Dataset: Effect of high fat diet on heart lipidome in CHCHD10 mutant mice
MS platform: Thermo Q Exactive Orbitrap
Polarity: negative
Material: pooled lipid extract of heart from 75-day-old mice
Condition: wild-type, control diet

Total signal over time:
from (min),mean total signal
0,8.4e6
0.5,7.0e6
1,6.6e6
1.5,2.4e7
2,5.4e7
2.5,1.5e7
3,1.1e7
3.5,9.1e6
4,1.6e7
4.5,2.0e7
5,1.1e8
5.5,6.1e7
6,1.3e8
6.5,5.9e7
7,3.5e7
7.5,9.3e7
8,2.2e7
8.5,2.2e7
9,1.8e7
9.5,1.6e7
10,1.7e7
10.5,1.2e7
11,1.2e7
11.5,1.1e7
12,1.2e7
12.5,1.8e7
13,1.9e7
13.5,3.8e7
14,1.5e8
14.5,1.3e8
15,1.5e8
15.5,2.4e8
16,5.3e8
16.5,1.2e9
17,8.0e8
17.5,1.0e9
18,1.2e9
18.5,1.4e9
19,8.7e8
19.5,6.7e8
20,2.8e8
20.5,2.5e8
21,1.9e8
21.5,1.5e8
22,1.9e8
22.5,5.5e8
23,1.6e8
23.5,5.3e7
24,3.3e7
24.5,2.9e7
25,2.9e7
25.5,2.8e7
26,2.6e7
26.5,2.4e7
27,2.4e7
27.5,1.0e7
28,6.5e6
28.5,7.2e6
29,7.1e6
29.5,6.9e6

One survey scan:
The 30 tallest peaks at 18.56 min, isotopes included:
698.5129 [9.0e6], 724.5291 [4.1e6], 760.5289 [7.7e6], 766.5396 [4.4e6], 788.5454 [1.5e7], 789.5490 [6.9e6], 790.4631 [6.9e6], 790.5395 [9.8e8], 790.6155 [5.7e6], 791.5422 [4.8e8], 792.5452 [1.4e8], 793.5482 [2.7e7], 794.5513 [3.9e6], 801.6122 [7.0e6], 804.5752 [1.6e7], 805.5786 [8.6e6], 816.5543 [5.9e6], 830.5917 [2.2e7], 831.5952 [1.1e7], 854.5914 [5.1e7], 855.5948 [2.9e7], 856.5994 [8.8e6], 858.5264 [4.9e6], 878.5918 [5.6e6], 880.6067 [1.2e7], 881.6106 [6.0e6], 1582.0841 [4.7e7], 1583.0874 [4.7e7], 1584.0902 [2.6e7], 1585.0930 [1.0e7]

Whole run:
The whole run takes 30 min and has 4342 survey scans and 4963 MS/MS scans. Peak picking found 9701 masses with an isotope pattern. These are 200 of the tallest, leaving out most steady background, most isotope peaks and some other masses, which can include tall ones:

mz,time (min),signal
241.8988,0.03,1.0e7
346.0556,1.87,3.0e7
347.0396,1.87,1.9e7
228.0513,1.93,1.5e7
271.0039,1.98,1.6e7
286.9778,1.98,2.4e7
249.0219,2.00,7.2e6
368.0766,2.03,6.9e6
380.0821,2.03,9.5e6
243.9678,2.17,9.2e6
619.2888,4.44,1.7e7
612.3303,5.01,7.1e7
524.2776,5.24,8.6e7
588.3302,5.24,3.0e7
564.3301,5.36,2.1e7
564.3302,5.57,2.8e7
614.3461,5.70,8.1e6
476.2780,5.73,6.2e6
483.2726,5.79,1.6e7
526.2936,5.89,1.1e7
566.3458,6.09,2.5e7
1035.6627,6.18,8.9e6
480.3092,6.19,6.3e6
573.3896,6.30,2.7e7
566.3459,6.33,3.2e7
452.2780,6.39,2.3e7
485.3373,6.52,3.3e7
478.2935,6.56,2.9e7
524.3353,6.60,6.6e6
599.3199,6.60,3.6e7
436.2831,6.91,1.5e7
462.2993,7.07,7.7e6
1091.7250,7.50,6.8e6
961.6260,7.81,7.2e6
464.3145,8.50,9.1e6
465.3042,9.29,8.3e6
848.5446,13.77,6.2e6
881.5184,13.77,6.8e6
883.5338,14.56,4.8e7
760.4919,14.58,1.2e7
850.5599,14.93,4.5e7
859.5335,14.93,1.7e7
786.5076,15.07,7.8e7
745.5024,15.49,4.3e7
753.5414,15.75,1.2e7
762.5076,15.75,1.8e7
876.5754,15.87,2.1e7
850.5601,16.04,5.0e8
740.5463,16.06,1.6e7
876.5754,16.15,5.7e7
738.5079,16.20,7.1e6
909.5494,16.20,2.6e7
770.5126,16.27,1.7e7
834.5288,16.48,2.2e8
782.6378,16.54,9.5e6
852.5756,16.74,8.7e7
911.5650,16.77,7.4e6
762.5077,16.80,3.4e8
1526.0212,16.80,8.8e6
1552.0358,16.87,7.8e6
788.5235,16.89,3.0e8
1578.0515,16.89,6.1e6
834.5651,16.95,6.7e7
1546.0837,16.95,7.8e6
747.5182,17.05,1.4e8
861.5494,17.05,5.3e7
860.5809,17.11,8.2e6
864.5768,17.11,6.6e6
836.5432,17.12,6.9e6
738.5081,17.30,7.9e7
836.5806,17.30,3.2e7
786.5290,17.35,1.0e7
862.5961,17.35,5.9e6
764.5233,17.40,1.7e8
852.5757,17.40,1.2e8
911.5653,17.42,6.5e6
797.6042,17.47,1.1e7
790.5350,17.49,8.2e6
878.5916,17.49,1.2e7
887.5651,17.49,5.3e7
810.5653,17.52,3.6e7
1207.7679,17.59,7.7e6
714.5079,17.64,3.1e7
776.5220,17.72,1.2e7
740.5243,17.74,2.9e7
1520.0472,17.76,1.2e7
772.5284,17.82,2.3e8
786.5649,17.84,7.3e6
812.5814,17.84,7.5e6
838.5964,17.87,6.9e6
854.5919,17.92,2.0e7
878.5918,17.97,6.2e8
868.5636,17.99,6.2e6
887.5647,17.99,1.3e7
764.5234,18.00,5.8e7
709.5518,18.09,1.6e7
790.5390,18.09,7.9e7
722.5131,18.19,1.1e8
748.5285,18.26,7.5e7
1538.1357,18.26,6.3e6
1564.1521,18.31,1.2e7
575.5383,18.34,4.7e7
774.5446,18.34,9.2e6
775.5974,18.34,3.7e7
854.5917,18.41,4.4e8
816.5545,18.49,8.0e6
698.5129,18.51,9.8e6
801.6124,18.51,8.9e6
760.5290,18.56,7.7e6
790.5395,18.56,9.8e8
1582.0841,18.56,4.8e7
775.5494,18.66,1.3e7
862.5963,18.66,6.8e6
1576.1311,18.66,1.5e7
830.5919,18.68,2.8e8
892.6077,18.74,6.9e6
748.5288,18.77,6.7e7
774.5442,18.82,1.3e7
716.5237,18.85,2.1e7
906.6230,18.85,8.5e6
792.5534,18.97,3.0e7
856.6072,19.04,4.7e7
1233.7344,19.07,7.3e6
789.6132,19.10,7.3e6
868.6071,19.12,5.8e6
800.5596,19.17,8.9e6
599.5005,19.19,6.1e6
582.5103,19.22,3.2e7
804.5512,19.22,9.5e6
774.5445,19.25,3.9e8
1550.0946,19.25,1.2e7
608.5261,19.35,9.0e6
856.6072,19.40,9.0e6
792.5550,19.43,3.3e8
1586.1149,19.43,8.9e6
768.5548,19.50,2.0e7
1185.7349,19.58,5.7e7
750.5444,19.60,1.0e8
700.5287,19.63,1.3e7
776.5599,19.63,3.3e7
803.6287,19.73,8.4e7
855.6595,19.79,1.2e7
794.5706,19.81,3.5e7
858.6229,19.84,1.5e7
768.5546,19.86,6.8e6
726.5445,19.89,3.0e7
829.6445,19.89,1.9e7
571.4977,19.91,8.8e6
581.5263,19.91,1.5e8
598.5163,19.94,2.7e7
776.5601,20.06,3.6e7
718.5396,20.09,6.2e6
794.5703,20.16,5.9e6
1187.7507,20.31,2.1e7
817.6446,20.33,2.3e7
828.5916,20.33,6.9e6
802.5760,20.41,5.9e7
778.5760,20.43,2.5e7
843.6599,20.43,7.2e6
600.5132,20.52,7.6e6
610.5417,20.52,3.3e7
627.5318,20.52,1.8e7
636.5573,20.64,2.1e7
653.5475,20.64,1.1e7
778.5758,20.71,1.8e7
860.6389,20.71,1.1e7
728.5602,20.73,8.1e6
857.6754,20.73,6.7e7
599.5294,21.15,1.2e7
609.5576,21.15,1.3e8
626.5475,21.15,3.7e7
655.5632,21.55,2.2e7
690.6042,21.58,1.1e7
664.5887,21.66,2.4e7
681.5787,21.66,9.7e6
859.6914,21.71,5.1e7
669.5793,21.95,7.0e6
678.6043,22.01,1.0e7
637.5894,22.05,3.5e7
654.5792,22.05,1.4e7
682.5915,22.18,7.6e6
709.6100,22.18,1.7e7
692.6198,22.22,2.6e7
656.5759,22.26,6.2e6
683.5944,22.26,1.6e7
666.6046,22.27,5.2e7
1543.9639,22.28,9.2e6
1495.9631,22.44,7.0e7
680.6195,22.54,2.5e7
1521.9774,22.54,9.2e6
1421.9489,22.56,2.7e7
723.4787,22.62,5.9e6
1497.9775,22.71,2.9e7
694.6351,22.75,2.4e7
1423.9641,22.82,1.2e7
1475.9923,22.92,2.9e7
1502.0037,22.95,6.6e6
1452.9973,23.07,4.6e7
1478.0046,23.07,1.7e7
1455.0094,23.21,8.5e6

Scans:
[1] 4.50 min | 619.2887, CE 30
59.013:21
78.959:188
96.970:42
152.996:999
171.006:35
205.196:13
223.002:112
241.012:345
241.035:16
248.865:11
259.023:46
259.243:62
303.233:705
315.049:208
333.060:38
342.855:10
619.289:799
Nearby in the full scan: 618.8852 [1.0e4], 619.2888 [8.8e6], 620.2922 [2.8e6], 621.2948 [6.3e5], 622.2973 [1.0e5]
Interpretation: Fragments are those of a lysophosphatidylinositol. Mass fits LPI 20:4, C29H49O12P, as [M-H]-. Double-bond position and branching are not determined.
Peak formulas, by exact mass: 619.289 C29H48O12P- precursor | 315.049 C9H16O10P- | 303.233 C20H31O2- | 259.243 C19H31- | 241.012 C6H10O8P- | 223.002 C6H8O7P- | 152.996 C3H6O5P- | 96.970 H2O4P- | 78.959 O3P-

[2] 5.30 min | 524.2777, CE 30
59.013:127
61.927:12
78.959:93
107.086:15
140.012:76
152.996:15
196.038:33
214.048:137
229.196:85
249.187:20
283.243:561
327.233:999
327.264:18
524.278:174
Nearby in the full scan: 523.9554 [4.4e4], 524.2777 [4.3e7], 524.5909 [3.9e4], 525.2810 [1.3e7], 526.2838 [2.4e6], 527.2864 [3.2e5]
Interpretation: lysophosphatidylethanolamine; LPE 22:6; C27H44NO7P; [M-H]-.
Peak formulas, by exact mass: 524.278 C27H43NO7P- precursor | 327.233 C22H31O2- | 283.243 C21H31- | 229.196 C17H25- | 214.048 C5H13NO6P- | 140.012 C2H7NO4P- | 78.959 O3P- | 59.013 C2H3O2-

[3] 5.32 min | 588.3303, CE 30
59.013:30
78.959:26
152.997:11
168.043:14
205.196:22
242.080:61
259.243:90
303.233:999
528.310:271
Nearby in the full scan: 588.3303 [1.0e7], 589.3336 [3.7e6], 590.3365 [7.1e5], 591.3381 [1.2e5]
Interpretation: LPC 20:4, C28H50NO7P, [M+HCOO]-; lysophosphatidylcholine by its class-specific fragments.
Peak formulas, by exact mass: 528.310 C27H47NO7P- (C2H4O2 lost) | 303.233 C20H31O2- | 259.243 C19H31- | 242.080 C7H17NO6P-

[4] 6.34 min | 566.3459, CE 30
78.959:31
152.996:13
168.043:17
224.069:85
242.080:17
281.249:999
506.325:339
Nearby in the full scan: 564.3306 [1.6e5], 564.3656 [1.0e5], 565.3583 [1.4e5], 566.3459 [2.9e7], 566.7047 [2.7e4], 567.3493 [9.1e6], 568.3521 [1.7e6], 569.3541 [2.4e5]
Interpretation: lysophosphatidylcholine; LPC 18:1; C26H52NO7P; [M+HCOO]-. Double-bond position and branching are not determined.
Peak formulas, by exact mass: 506.325 C25H49NO7P- (C2H4O2 lost) | 281.249 C18H33O2- | 224.069 C7H15NO5P-

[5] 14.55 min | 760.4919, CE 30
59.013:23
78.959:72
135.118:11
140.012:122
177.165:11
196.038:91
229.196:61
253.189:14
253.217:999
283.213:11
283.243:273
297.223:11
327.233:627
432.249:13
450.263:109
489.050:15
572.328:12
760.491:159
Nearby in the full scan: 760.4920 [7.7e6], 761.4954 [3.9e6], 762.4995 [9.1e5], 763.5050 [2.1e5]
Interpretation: Lipid: PE 16:1_22:6 (C43H72NO8P, [M-H]-).
Peak formulas, by exact mass: 760.491 C43H71NO8P- precursor | 450.263 C21H41NO7P- | 327.233 C22H31O2- | 283.243 C21H31- | 253.217 C16H29O2- | 229.196 C17H25- | 196.038 C5H11NO5P- | 140.012 C2H7NO4P- | 78.959 O3P-

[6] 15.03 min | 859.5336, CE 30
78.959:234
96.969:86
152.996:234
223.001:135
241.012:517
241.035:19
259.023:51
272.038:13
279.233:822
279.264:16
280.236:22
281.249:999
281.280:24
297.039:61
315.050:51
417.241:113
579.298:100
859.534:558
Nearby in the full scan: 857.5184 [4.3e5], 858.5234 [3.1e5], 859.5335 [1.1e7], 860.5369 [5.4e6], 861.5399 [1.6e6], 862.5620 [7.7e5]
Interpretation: PI 18:1_18:2, C45H81O13P, [M-H]-; phosphatidylinositol by its class-specific fragments.
Peak formulas, by exact mass: 859.534 C45H80O13P- precursor | 417.241 C21H38O6P- | 297.039 C9H14O9P- | 281.249 C18H33O2- | 279.233 C18H31O2- | 259.023 C6H12O9P- | 241.012 C6H10O8P- | 223.001 C6H8O7P- | 152.996 C3H6O5P- | 96.969 H2O4P- | 78.959 O3P-

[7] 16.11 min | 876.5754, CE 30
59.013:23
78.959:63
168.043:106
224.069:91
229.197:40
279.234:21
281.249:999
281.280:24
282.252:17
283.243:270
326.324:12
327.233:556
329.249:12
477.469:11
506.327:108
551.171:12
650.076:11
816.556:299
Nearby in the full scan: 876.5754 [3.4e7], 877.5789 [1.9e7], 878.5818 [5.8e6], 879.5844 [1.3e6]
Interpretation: [M+HCOO]- of PC 18:1_22:6, C48H82NO8P (rule-based lipid annotation). Double-bond positions are not determined.
Peak formulas, by exact mass: 816.556 C47H79NO8P- (C2H4O2 lost) | 506.327 C32H44NO4- | 327.233 C22H31O2- | 283.243 C21H31- | 281.249 C18H33O2- | 229.197 C17H25- | 224.069 C7H15NO5P- | 168.043 C4H11NO4P- | 78.959 O3P-

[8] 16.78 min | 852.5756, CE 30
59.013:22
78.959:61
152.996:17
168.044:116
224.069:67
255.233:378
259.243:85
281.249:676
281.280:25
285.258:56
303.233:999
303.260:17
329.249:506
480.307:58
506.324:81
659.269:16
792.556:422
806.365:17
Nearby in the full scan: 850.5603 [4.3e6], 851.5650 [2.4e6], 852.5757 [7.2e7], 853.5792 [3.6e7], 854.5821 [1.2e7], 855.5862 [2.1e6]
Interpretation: [M+HCOO]- of PC 38:5, C46H82NO8P (rule-based lipid annotation).
Peak formulas, by exact mass: 792.556 C45H79NO8P- (C2H4O2 lost) | 506.324 C25H49NO7P- | 329.249 C22H33O2- | 303.233 C20H31O2- | 285.258 C21H33- | 281.249 C18H33O2- | 259.243 C19H31- | 255.233 C16H31O2- | 224.069 C7H15NO5P- | 168.044 C4H11NO4P- | 78.959 O3P-

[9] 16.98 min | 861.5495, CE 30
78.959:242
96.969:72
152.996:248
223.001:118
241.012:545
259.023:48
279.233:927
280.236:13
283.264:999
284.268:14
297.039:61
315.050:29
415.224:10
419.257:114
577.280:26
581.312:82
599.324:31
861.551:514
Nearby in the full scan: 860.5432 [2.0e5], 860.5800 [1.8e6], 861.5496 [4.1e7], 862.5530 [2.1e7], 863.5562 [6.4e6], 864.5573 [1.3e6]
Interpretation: The fragments point to phosphatidylinositol: PI 18:0_18:2, C45H83O13P, [M-H]-.
Peak formulas, by exact mass: 861.551 C45H82O13P- precursor | 419.257 C21H40O6P- | 297.039 C9H14O9P- | 283.264 C18H35O2- | 279.233 C18H31O2- | 259.023 C6H12O9P- | 241.012 C6H10O8P- | 223.001 C6H8O7P- | 152.996 C3H6O5P- | 96.969 H2O4P- | 78.959 O3P-

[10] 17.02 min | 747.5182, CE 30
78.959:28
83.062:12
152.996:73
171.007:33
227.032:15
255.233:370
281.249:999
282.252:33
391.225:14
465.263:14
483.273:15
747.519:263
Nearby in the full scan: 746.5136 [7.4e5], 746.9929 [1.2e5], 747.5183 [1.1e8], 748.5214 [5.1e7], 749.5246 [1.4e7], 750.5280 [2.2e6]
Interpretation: Lipid: PG 16:0_18:1 (C40H77O10P, [M-H]-). Double-bond positions are not determined.
Peak formulas, by exact mass: 747.519 C40H76O10P- precursor | 281.249 C18H33O2- | 255.233 C16H31O2- | 152.996 C3H6O5P-

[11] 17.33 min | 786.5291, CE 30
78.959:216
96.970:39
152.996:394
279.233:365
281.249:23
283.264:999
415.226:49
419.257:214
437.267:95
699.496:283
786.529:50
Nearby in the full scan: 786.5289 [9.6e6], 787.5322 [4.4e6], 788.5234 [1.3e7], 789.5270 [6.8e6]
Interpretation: The fragments point to phosphatidylserine: PS 18:0_18:2, C42H78NO10P, [M-H]-.
Peak formulas, by exact mass: 786.529 C42H77NO10P- precursor | 699.496 C39H72O8P- (C3H5NO2 lost) | 437.267 C21H42O7P- | 419.257 C21H40O6P- | 415.226 C21H36O6P- | 283.264 C18H35O2- | 279.233 C18H31O2- | 152.996 C3H6O5P- | 78.959 O3P-

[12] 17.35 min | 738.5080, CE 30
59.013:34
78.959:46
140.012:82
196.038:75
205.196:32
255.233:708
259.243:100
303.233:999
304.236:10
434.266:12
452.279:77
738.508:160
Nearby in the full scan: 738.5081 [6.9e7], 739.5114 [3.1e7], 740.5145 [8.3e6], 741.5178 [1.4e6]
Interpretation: phosphatidylethanolamine; PE 16:0_20:4; C41H74NO8P; [M-H]-.
Peak formulas, by exact mass: 738.508 C41H73NO8P- precursor | 452.279 C21H43NO7P- | 303.233 C20H31O2- | 259.243 C19H31- | 255.233 C16H31O2- | 196.038 C5H11NO5P- | 140.012 C2H7NO4P- | 78.959 O3P-

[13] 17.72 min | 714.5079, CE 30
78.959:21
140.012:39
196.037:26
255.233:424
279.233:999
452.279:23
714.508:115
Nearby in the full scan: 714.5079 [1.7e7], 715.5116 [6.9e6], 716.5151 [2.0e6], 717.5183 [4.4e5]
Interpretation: Lipid: PE 16:0_18:2 (C39H74NO8P, [M-H]-).
Peak formulas, by exact mass: 714.508 C39H73NO8P- precursor | 279.233 C18H31O2- | 255.233 C16H31O2-

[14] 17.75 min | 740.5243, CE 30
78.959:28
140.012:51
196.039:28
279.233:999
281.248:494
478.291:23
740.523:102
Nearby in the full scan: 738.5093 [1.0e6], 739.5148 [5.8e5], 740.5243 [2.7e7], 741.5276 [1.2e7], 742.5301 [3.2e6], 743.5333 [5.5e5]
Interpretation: Lipid: PE 18:1_18:2 (C41H76NO8P, [M-H]-). Chain lengths come from the fragments; sn-positions and double-bond positions are open.
Peak formulas, by exact mass: 740.523 C41H75NO8P- precursor | 281.248 C18H33O2- | 279.233 C18H31O2- | 140.012 C2H7NO4P-

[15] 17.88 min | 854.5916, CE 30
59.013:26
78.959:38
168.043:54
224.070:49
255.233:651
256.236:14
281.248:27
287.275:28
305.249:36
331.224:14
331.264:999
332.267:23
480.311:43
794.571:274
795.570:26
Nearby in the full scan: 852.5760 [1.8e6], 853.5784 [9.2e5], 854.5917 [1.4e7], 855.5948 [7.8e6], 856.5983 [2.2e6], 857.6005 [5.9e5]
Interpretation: PC 16:0_22:4, C46H84NO8P, [M+HCOO]-; phosphatidylcholine by its class-specific fragments.
Peak formulas, by exact mass: 794.571 C45H81NO8P- (C2H4O2 lost) | 331.264 C22H35O2- | 255.233 C16H31O2- | 224.070 C7H15NO5P- | 168.043 C4H11NO4P-

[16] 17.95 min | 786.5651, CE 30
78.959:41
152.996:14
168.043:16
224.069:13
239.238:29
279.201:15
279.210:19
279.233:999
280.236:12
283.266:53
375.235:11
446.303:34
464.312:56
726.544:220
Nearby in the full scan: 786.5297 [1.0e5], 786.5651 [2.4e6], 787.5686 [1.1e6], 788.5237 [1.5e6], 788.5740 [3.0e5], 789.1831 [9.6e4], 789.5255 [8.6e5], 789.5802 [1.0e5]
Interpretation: Lipid PC O-34:3 (C42H80NO7P, [M+HCOO]-); chains and positions are not fixed.
Peak formulas, by exact mass: 726.544 C41H77NO7P- (C2H4O2 lost) | 279.233 C18H31O2- | 78.959 O3P-

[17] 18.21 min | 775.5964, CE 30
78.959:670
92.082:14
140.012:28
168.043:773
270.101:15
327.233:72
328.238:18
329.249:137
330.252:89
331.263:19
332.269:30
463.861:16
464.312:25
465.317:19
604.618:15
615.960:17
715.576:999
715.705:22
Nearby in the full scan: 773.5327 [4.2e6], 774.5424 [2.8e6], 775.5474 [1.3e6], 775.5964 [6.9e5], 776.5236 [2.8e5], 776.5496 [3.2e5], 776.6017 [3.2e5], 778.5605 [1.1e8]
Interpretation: Lipid SM 36:1;O2 (C41H83N2O6P, [M+HCOO]-); chains and positions are not fixed.
Peak formulas, by exact mass: 715.576 C40H80N2O6P- (C2H4O2 lost) | 329.249 C22H33O2- | 327.233 C22H31O2- | 168.043 C4H11NO4P- | 78.959 O3P-

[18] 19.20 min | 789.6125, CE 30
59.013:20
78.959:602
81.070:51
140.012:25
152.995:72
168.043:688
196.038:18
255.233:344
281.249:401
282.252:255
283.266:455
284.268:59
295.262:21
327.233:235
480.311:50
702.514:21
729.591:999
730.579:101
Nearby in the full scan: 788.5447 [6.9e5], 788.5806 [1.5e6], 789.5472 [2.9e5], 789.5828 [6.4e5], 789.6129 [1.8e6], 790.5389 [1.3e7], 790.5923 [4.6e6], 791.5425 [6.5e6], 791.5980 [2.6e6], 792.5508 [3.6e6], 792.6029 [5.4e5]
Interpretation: Level 3: SM 37:1;O2 | C42H85N2O6P | [M+HCOO]-. Sum composition; the individual chains are not resolved.
Peak formulas, by exact mass: 729.591 C41H82N2O6P- (C2H4O2 lost) | 327.233 C22H31O2- | 281.249 C18H33O2- | 255.233 C16H31O2- | 168.043 C4H11NO4P- | 152.995 C3H6O5P- | 81.070 C6H9- | 78.959 O3P-

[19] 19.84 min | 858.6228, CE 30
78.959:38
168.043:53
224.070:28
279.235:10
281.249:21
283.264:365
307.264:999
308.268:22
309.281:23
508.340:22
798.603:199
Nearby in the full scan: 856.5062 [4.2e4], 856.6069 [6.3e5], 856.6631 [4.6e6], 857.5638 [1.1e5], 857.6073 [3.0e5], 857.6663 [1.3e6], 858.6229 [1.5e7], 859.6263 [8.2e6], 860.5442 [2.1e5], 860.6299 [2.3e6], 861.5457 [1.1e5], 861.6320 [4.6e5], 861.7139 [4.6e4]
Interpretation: Level 3: PC 18:0_20:2 | C46H88NO8P | [M+HCOO]-.
Peak formulas, by exact mass: 798.603 C45H85NO8P- (C2H4O2 lost) | 307.264 C20H35O2- | 283.264 C18H35O2- | 168.043 C4H11NO4P-

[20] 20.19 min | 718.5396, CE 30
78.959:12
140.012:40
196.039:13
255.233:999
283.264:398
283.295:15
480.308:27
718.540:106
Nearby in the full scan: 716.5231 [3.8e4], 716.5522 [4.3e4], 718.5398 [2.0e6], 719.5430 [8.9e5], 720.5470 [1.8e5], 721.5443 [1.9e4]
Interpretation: Fragments are those of a phosphatidylethanolamine. Mass fits PE 16:0_18:0, C39H78NO8P, as [M-H]-. The spectrum gives chain length, not branching or attachment site.
Peak formulas, by exact mass: 718.540 C39H77NO8P- precursor | 283.264 C18H35O2- | 255.233 C16H31O2-

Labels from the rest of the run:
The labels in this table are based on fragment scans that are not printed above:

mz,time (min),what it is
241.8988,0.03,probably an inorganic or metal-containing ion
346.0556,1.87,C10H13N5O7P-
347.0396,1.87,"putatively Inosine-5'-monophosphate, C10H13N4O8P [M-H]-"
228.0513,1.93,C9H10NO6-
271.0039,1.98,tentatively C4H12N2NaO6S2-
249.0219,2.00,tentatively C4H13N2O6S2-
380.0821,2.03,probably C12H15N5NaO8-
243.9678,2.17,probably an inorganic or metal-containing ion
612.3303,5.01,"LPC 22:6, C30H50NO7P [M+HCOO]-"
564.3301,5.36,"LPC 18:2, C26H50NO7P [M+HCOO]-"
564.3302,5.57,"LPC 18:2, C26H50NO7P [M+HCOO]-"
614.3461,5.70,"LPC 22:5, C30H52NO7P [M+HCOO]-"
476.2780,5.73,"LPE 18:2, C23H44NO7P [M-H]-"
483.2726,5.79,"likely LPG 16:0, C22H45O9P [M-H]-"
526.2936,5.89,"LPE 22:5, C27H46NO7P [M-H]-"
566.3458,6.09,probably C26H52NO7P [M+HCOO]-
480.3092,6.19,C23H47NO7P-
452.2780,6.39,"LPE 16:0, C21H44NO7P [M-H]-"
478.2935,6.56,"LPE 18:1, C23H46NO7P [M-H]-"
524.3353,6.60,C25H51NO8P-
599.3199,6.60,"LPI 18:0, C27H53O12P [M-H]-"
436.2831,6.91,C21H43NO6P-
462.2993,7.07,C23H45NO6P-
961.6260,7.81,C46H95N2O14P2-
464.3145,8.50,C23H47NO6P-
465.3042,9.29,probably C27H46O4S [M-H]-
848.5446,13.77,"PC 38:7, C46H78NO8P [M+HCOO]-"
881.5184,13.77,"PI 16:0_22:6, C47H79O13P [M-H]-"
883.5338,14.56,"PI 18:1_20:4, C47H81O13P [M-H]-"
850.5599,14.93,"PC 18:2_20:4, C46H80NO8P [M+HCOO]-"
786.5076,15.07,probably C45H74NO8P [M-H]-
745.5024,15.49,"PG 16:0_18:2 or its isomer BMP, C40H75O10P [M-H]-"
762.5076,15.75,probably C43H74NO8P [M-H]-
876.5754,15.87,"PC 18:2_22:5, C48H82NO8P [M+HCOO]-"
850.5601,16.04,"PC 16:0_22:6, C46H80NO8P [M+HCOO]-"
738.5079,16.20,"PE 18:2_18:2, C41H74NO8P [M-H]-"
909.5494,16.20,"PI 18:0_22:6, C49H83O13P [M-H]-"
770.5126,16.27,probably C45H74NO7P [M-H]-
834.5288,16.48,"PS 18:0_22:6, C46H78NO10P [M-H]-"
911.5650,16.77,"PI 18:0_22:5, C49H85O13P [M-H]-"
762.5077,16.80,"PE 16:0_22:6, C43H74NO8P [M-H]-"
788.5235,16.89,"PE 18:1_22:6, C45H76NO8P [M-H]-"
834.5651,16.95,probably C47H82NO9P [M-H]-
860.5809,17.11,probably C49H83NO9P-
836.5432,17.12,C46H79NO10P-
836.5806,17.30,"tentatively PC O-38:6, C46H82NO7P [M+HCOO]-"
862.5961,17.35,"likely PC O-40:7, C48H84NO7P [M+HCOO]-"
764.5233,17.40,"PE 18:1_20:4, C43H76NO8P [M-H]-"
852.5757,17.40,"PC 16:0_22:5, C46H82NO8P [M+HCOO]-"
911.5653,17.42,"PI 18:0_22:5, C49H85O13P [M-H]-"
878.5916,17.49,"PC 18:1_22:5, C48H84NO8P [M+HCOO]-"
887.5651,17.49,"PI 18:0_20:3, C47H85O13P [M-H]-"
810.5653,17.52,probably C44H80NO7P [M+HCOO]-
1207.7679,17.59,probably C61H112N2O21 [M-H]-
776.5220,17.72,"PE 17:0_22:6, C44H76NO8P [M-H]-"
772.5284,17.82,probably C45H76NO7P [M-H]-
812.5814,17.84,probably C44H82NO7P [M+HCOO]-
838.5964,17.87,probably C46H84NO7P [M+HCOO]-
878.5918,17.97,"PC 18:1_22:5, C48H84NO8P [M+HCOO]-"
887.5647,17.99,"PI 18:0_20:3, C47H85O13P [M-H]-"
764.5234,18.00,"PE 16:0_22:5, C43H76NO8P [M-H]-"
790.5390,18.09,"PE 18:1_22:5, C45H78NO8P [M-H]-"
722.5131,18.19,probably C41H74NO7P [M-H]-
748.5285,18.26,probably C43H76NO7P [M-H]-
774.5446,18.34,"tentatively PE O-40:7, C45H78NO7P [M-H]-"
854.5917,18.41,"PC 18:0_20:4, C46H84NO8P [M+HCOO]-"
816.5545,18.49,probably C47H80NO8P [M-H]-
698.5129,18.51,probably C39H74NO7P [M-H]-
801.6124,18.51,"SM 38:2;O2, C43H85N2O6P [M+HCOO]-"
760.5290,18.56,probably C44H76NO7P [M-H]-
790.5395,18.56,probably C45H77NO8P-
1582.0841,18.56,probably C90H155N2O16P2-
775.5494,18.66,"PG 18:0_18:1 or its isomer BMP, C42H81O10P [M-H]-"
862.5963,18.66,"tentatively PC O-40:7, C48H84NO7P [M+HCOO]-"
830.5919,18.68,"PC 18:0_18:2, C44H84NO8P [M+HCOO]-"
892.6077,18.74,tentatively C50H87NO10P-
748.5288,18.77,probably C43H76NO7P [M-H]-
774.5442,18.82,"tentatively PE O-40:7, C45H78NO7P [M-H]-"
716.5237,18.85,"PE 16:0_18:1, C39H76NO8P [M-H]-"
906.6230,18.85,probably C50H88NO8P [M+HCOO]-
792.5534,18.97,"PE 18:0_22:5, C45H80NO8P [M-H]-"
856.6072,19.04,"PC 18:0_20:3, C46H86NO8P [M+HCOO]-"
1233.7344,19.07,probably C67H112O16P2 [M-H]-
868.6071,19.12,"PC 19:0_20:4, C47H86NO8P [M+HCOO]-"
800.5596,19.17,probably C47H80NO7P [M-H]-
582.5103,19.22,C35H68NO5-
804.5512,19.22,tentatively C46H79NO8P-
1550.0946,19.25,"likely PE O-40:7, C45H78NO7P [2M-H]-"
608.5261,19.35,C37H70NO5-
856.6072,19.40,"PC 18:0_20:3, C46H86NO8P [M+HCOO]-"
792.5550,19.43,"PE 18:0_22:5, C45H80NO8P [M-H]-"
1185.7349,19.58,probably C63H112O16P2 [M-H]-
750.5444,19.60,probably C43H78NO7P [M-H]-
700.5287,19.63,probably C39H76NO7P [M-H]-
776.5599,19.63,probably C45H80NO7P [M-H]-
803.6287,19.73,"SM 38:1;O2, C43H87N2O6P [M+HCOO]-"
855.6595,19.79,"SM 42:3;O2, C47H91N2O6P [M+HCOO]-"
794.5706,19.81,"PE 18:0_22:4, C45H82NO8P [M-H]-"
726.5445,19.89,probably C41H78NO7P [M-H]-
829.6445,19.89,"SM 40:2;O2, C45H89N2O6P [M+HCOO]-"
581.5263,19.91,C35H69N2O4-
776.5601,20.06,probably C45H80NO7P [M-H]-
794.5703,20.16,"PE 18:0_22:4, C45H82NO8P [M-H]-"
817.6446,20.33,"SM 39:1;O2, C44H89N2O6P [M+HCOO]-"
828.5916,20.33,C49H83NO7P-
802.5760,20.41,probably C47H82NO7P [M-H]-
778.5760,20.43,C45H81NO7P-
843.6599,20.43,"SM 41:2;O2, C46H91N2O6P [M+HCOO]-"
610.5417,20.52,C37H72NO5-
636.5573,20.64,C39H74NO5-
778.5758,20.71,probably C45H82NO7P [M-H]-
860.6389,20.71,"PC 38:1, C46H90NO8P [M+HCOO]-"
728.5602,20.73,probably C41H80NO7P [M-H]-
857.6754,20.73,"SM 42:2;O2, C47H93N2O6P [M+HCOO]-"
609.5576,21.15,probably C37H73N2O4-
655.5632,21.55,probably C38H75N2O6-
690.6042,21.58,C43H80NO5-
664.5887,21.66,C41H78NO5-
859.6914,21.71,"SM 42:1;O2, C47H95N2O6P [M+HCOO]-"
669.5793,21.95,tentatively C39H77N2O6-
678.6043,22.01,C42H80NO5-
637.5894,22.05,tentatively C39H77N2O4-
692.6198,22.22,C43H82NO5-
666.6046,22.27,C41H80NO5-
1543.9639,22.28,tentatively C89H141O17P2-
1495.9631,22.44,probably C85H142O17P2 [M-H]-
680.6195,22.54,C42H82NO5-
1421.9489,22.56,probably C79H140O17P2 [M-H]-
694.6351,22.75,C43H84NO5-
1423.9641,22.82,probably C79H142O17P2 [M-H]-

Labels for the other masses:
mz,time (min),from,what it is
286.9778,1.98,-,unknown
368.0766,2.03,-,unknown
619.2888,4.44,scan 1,"LPI 20:4, C29H49O12P [M-H]-"
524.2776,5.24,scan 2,"LPE 22:6, C27H44NO7P [M-H]-"
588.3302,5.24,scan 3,"LPC 20:4, C28H50NO7P [M+HCOO]-"
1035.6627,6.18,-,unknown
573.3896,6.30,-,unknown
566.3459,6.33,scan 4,"LPC 18:1, C26H52NO7P [M+HCOO]-"
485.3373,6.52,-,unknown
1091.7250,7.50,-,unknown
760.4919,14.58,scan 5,"PE 16:1_22:6, C43H72NO8P [M-H]-"
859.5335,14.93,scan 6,"PI 18:1_18:2, C45H81O13P [M-H]-"
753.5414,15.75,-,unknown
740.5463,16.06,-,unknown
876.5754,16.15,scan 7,"PC 18:1_22:6, C48H82NO8P [M+HCOO]-"
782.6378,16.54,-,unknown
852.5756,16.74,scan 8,"PC 38:5, C46H82NO8P [M+HCOO]-"
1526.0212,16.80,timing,probably [2M-H]- of the molecule that gives 762.5077 (PE 16:0_22:6)
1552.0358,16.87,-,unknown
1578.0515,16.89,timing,probably [2M-H]- of the molecule that gives 788.5235 (PE 18:1_22:6)
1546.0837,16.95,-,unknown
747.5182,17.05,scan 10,"PG 16:0_18:1 or its isomer BMP, C40H77O10P [M-H]-"
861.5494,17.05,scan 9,"PI 18:0_18:2, C45H83O13P [M-H]-"
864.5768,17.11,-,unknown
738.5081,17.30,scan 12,"PE 16:0_20:4, C41H74NO8P [M-H]-"
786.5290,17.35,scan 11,"PS 18:0_18:2, C42H78NO10P [M-H]-"
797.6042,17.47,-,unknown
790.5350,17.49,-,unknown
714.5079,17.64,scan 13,"PE 16:0_18:2, C39H74NO8P [M-H]-"
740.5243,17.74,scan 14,"PE 18:1_18:2, C41H76NO8P [M-H]-"
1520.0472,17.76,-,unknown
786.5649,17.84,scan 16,"PC O-34:3, C42H80NO7P [M+HCOO]-"
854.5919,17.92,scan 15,"PC 16:0_22:4, C46H84NO8P [M+HCOO]-"
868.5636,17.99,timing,probably [M+Cl]- of the molecule that gives 878.5918 (PC 18:1_22:5)
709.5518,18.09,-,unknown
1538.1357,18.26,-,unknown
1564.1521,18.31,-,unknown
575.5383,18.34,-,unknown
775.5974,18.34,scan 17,"SM 36:1;O2, C41H83N2O6P [M+HCOO]-"
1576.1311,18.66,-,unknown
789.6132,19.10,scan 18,"SM 37:1;O2, C42H85N2O6P [M+HCOO]-"
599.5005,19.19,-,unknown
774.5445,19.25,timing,probably [M-H]- of the molecule that gives 1550.0946 (likely PE O-40:7)
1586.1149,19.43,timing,probably [2M-H]- of the molecule that gives 792.5550 (PE 18:0_22:5)
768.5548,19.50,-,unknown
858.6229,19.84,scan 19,"PC 18:0_20:2, C46H88NO8P [M+HCOO]-"
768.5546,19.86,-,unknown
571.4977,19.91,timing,probably [M+Cl]- of the molecule that gives 581.5263 (C34H68N2O2)
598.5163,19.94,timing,probably [M+NO3]- of the molecule that gives 581.5263 (C34H68N2O2)
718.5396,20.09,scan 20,"PE 16:0_18:0, C39H78NO8P [M-H]-"
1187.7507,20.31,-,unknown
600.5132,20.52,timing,probably [M+Cl]- of the molecule that gives 610.5417 (C36H71NO3)
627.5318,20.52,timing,probably [M+NO3]- of the molecule that gives 610.5417 (C36H71NO3)
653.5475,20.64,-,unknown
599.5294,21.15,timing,probably [M+Cl]- of the molecule that gives 609.5576 (C36H72N2O2)
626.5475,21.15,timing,probably [M+NO3]- of the molecule that gives 609.5576 (C36H72N2O2)
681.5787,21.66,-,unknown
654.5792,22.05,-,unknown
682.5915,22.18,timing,probably [M+Cl]- of the molecule that gives 692.6198 (C42H81NO3)
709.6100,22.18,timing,probably [M+NO3]- of the molecule that gives 692.6198 (C42H81NO3)
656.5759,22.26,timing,probably [M+Cl]- of the molecule that gives 666.6046 (C40H79NO3)
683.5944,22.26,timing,probably [M+NO3]- of the molecule that gives 666.6046 (C40H79NO3)
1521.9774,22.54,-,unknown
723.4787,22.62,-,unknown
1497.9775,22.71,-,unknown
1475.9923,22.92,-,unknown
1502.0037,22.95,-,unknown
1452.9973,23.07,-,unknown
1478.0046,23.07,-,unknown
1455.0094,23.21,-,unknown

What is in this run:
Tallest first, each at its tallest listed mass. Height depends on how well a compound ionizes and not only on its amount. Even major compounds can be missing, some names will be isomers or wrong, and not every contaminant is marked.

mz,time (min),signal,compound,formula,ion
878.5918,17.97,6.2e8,PC 18:1_22:5,C48H84NO8P,[M+HCOO]-
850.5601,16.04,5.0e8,PC 16:0_22:6,C46H80NO8P,[M+HCOO]-
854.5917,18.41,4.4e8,PC 18:0_20:4,C46H84NO8P,[M+HCOO]-
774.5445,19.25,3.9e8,likely PE O-40:7,C45H78NO7P,probably [M-H]-
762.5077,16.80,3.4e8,PE 16:0_22:6,C43H74NO8P,[M-H]-
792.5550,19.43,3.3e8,PE 18:0_22:5,C45H80NO8P,[M-H]-
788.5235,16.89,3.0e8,PE 18:1_22:6,C45H76NO8P,[M-H]-
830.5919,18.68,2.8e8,PC 18:0_18:2,C44H84NO8P,[M+HCOO]-
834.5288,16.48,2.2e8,PS 18:0_22:6,C46H78NO10P,[M-H]-
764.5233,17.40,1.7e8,PE 18:1_20:4,C43H76NO8P,[M-H]-
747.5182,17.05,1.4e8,PG 16:0_18:1 or its isomer BMP,C40H77O10P,[M-H]-
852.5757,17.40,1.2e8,PC 16:0_22:5,C46H82NO8P,[M+HCOO]-
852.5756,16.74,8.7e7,PC 38:5,C46H82NO8P,[M+HCOO]-
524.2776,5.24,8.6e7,LPE 22:6,C27H44NO7P,[M-H]-
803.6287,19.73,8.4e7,SM 38:1;O2,C43H87N2O6P,[M+HCOO]-
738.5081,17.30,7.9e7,PE 16:0_20:4,C41H74NO8P,[M-H]-
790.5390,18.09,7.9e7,PE 18:1_22:5,C45H78NO8P,[M-H]-
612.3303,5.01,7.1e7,LPC 22:6,C30H50NO7P,[M+HCOO]-
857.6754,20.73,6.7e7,SM 42:2;O2,C47H93N2O6P,[M+HCOO]-
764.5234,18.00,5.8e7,PE 16:0_22:5,C43H76NO8P,[M-H]-
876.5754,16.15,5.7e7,PC 18:1_22:6,C48H82NO8P,[M+HCOO]-
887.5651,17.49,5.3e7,PI 18:0_20:3,C47H85O13P,[M-H]-
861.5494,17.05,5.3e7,PI 18:0_18:2,C45H83O13P,[M-H]-
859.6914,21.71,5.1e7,SM 42:1;O2,C47H95N2O6P,[M+HCOO]-
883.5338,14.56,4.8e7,PI 18:1_20:4,C47H81O13P,[M-H]-
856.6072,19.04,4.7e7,PC 18:0_20:3,C46H86NO8P,[M+HCOO]-
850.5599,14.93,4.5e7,PC 18:2_20:4,C46H80NO8P,[M+HCOO]-
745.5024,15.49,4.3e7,PG 16:0_18:2 or its isomer BMP,C40H75O10P,[M-H]-
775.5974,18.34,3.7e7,SM 36:1;O2,C41H83N2O6P,[M+HCOO]-
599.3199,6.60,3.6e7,LPI 18:0,C27H53O12P,[M-H]-
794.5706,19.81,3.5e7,PE 18:0_22:4,C45H82NO8P,[M-H]-
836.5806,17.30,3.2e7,tentatively PC O-38:6,C46H82NO7P,[M+HCOO]-
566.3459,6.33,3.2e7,LPC 18:1,C26H52NO7P,[M+HCOO]-
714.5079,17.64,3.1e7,PE 16:0_18:2,C39H74NO8P,[M-H]-
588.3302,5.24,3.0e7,LPC 20:4,C28H50NO7P,[M+HCOO]-
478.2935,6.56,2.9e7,LPE 18:1,C23H46NO7P,[M-H]-
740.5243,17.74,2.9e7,PE 18:1_18:2,C41H76NO8P,[M-H]-
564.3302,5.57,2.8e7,LPC 18:2,C26H50NO7P,[M+HCOO]-
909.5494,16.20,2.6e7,PI 18:0_22:6,C49H83O13P,[M-H]-
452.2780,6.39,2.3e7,LPE 16:0,C21H44NO7P,[M-H]-
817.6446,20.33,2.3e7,SM 39:1;O2,C44H89N2O6P,[M+HCOO]-
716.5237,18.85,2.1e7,PE 16:0_18:1,C39H76NO8P,[M-H]-
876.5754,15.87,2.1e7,PC 18:2_22:5,C48H82NO8P,[M+HCOO]-
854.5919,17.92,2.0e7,PC 16:0_22:4,C46H84NO8P,[M+HCOO]-
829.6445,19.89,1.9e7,SM 40:2;O2,C45H89N2O6P,[M+HCOO]-
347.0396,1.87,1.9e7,putatively Inosine-5'-monophosphate,C10H13N4O8P,[M-H]-
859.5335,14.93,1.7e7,PI 18:1_18:2,C45H81O13P,[M-H]-
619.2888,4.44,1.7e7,LPI 20:4,C29H49O12P,[M-H]-
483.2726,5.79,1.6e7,likely LPG 16:0,C22H45O9P,[M-H]-
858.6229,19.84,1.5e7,PC 18:0_20:2,C46H88NO8P,[M+HCOO]-
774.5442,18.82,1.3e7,tentatively PE O-40:7,C45H78NO7P,[M-H]-
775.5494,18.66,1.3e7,PG 18:0_18:1 or its isomer BMP,C42H81O10P,[M-H]-
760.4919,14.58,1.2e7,PE 16:1_22:6,C43H72NO8P,[M-H]-
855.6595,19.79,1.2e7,SM 42:3;O2,C47H91N2O6P,[M+HCOO]-
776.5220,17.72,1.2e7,PE 17:0_22:6,C44H76NO8P,[M-H]-
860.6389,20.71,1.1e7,PC 38:1,C46H90NO8P,[M+HCOO]-
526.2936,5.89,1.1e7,LPE 22:5,C27H46NO7P,[M-H]-
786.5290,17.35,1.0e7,PS 18:0_18:2,C42H78NO10P,[M-H]-
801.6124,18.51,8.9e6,SM 38:2;O2,C43H85N2O6P,[M+HCOO]-
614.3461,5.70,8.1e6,LPC 22:5,C30H52NO7P,[M+HCOO]-
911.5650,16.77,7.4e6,PI 18:0_22:5,C49H85O13P,[M-H]-
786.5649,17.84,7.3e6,PC O-34:3,C42H80NO7P,[M+HCOO]-
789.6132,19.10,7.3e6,SM 37:1;O2,C42H85N2O6P,[M+HCOO]-
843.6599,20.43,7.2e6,SM 41:2;O2,C46H91N2O6P,[M+HCOO]-
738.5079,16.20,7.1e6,PE 18:2_18:2,C41H74NO8P,[M-H]-
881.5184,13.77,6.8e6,PI 16:0_22:6,C47H79O13P,[M-H]-
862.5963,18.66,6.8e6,tentatively PC O-40:7,C48H84NO7P,[M+HCOO]-
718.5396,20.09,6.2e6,PE 16:0_18:0,C39H78NO8P,[M-H]-
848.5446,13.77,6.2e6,PC 38:7,C46H78NO8P,[M+HCOO]-
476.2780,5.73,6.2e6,LPE 18:2,C23H44NO7P,[M-H]-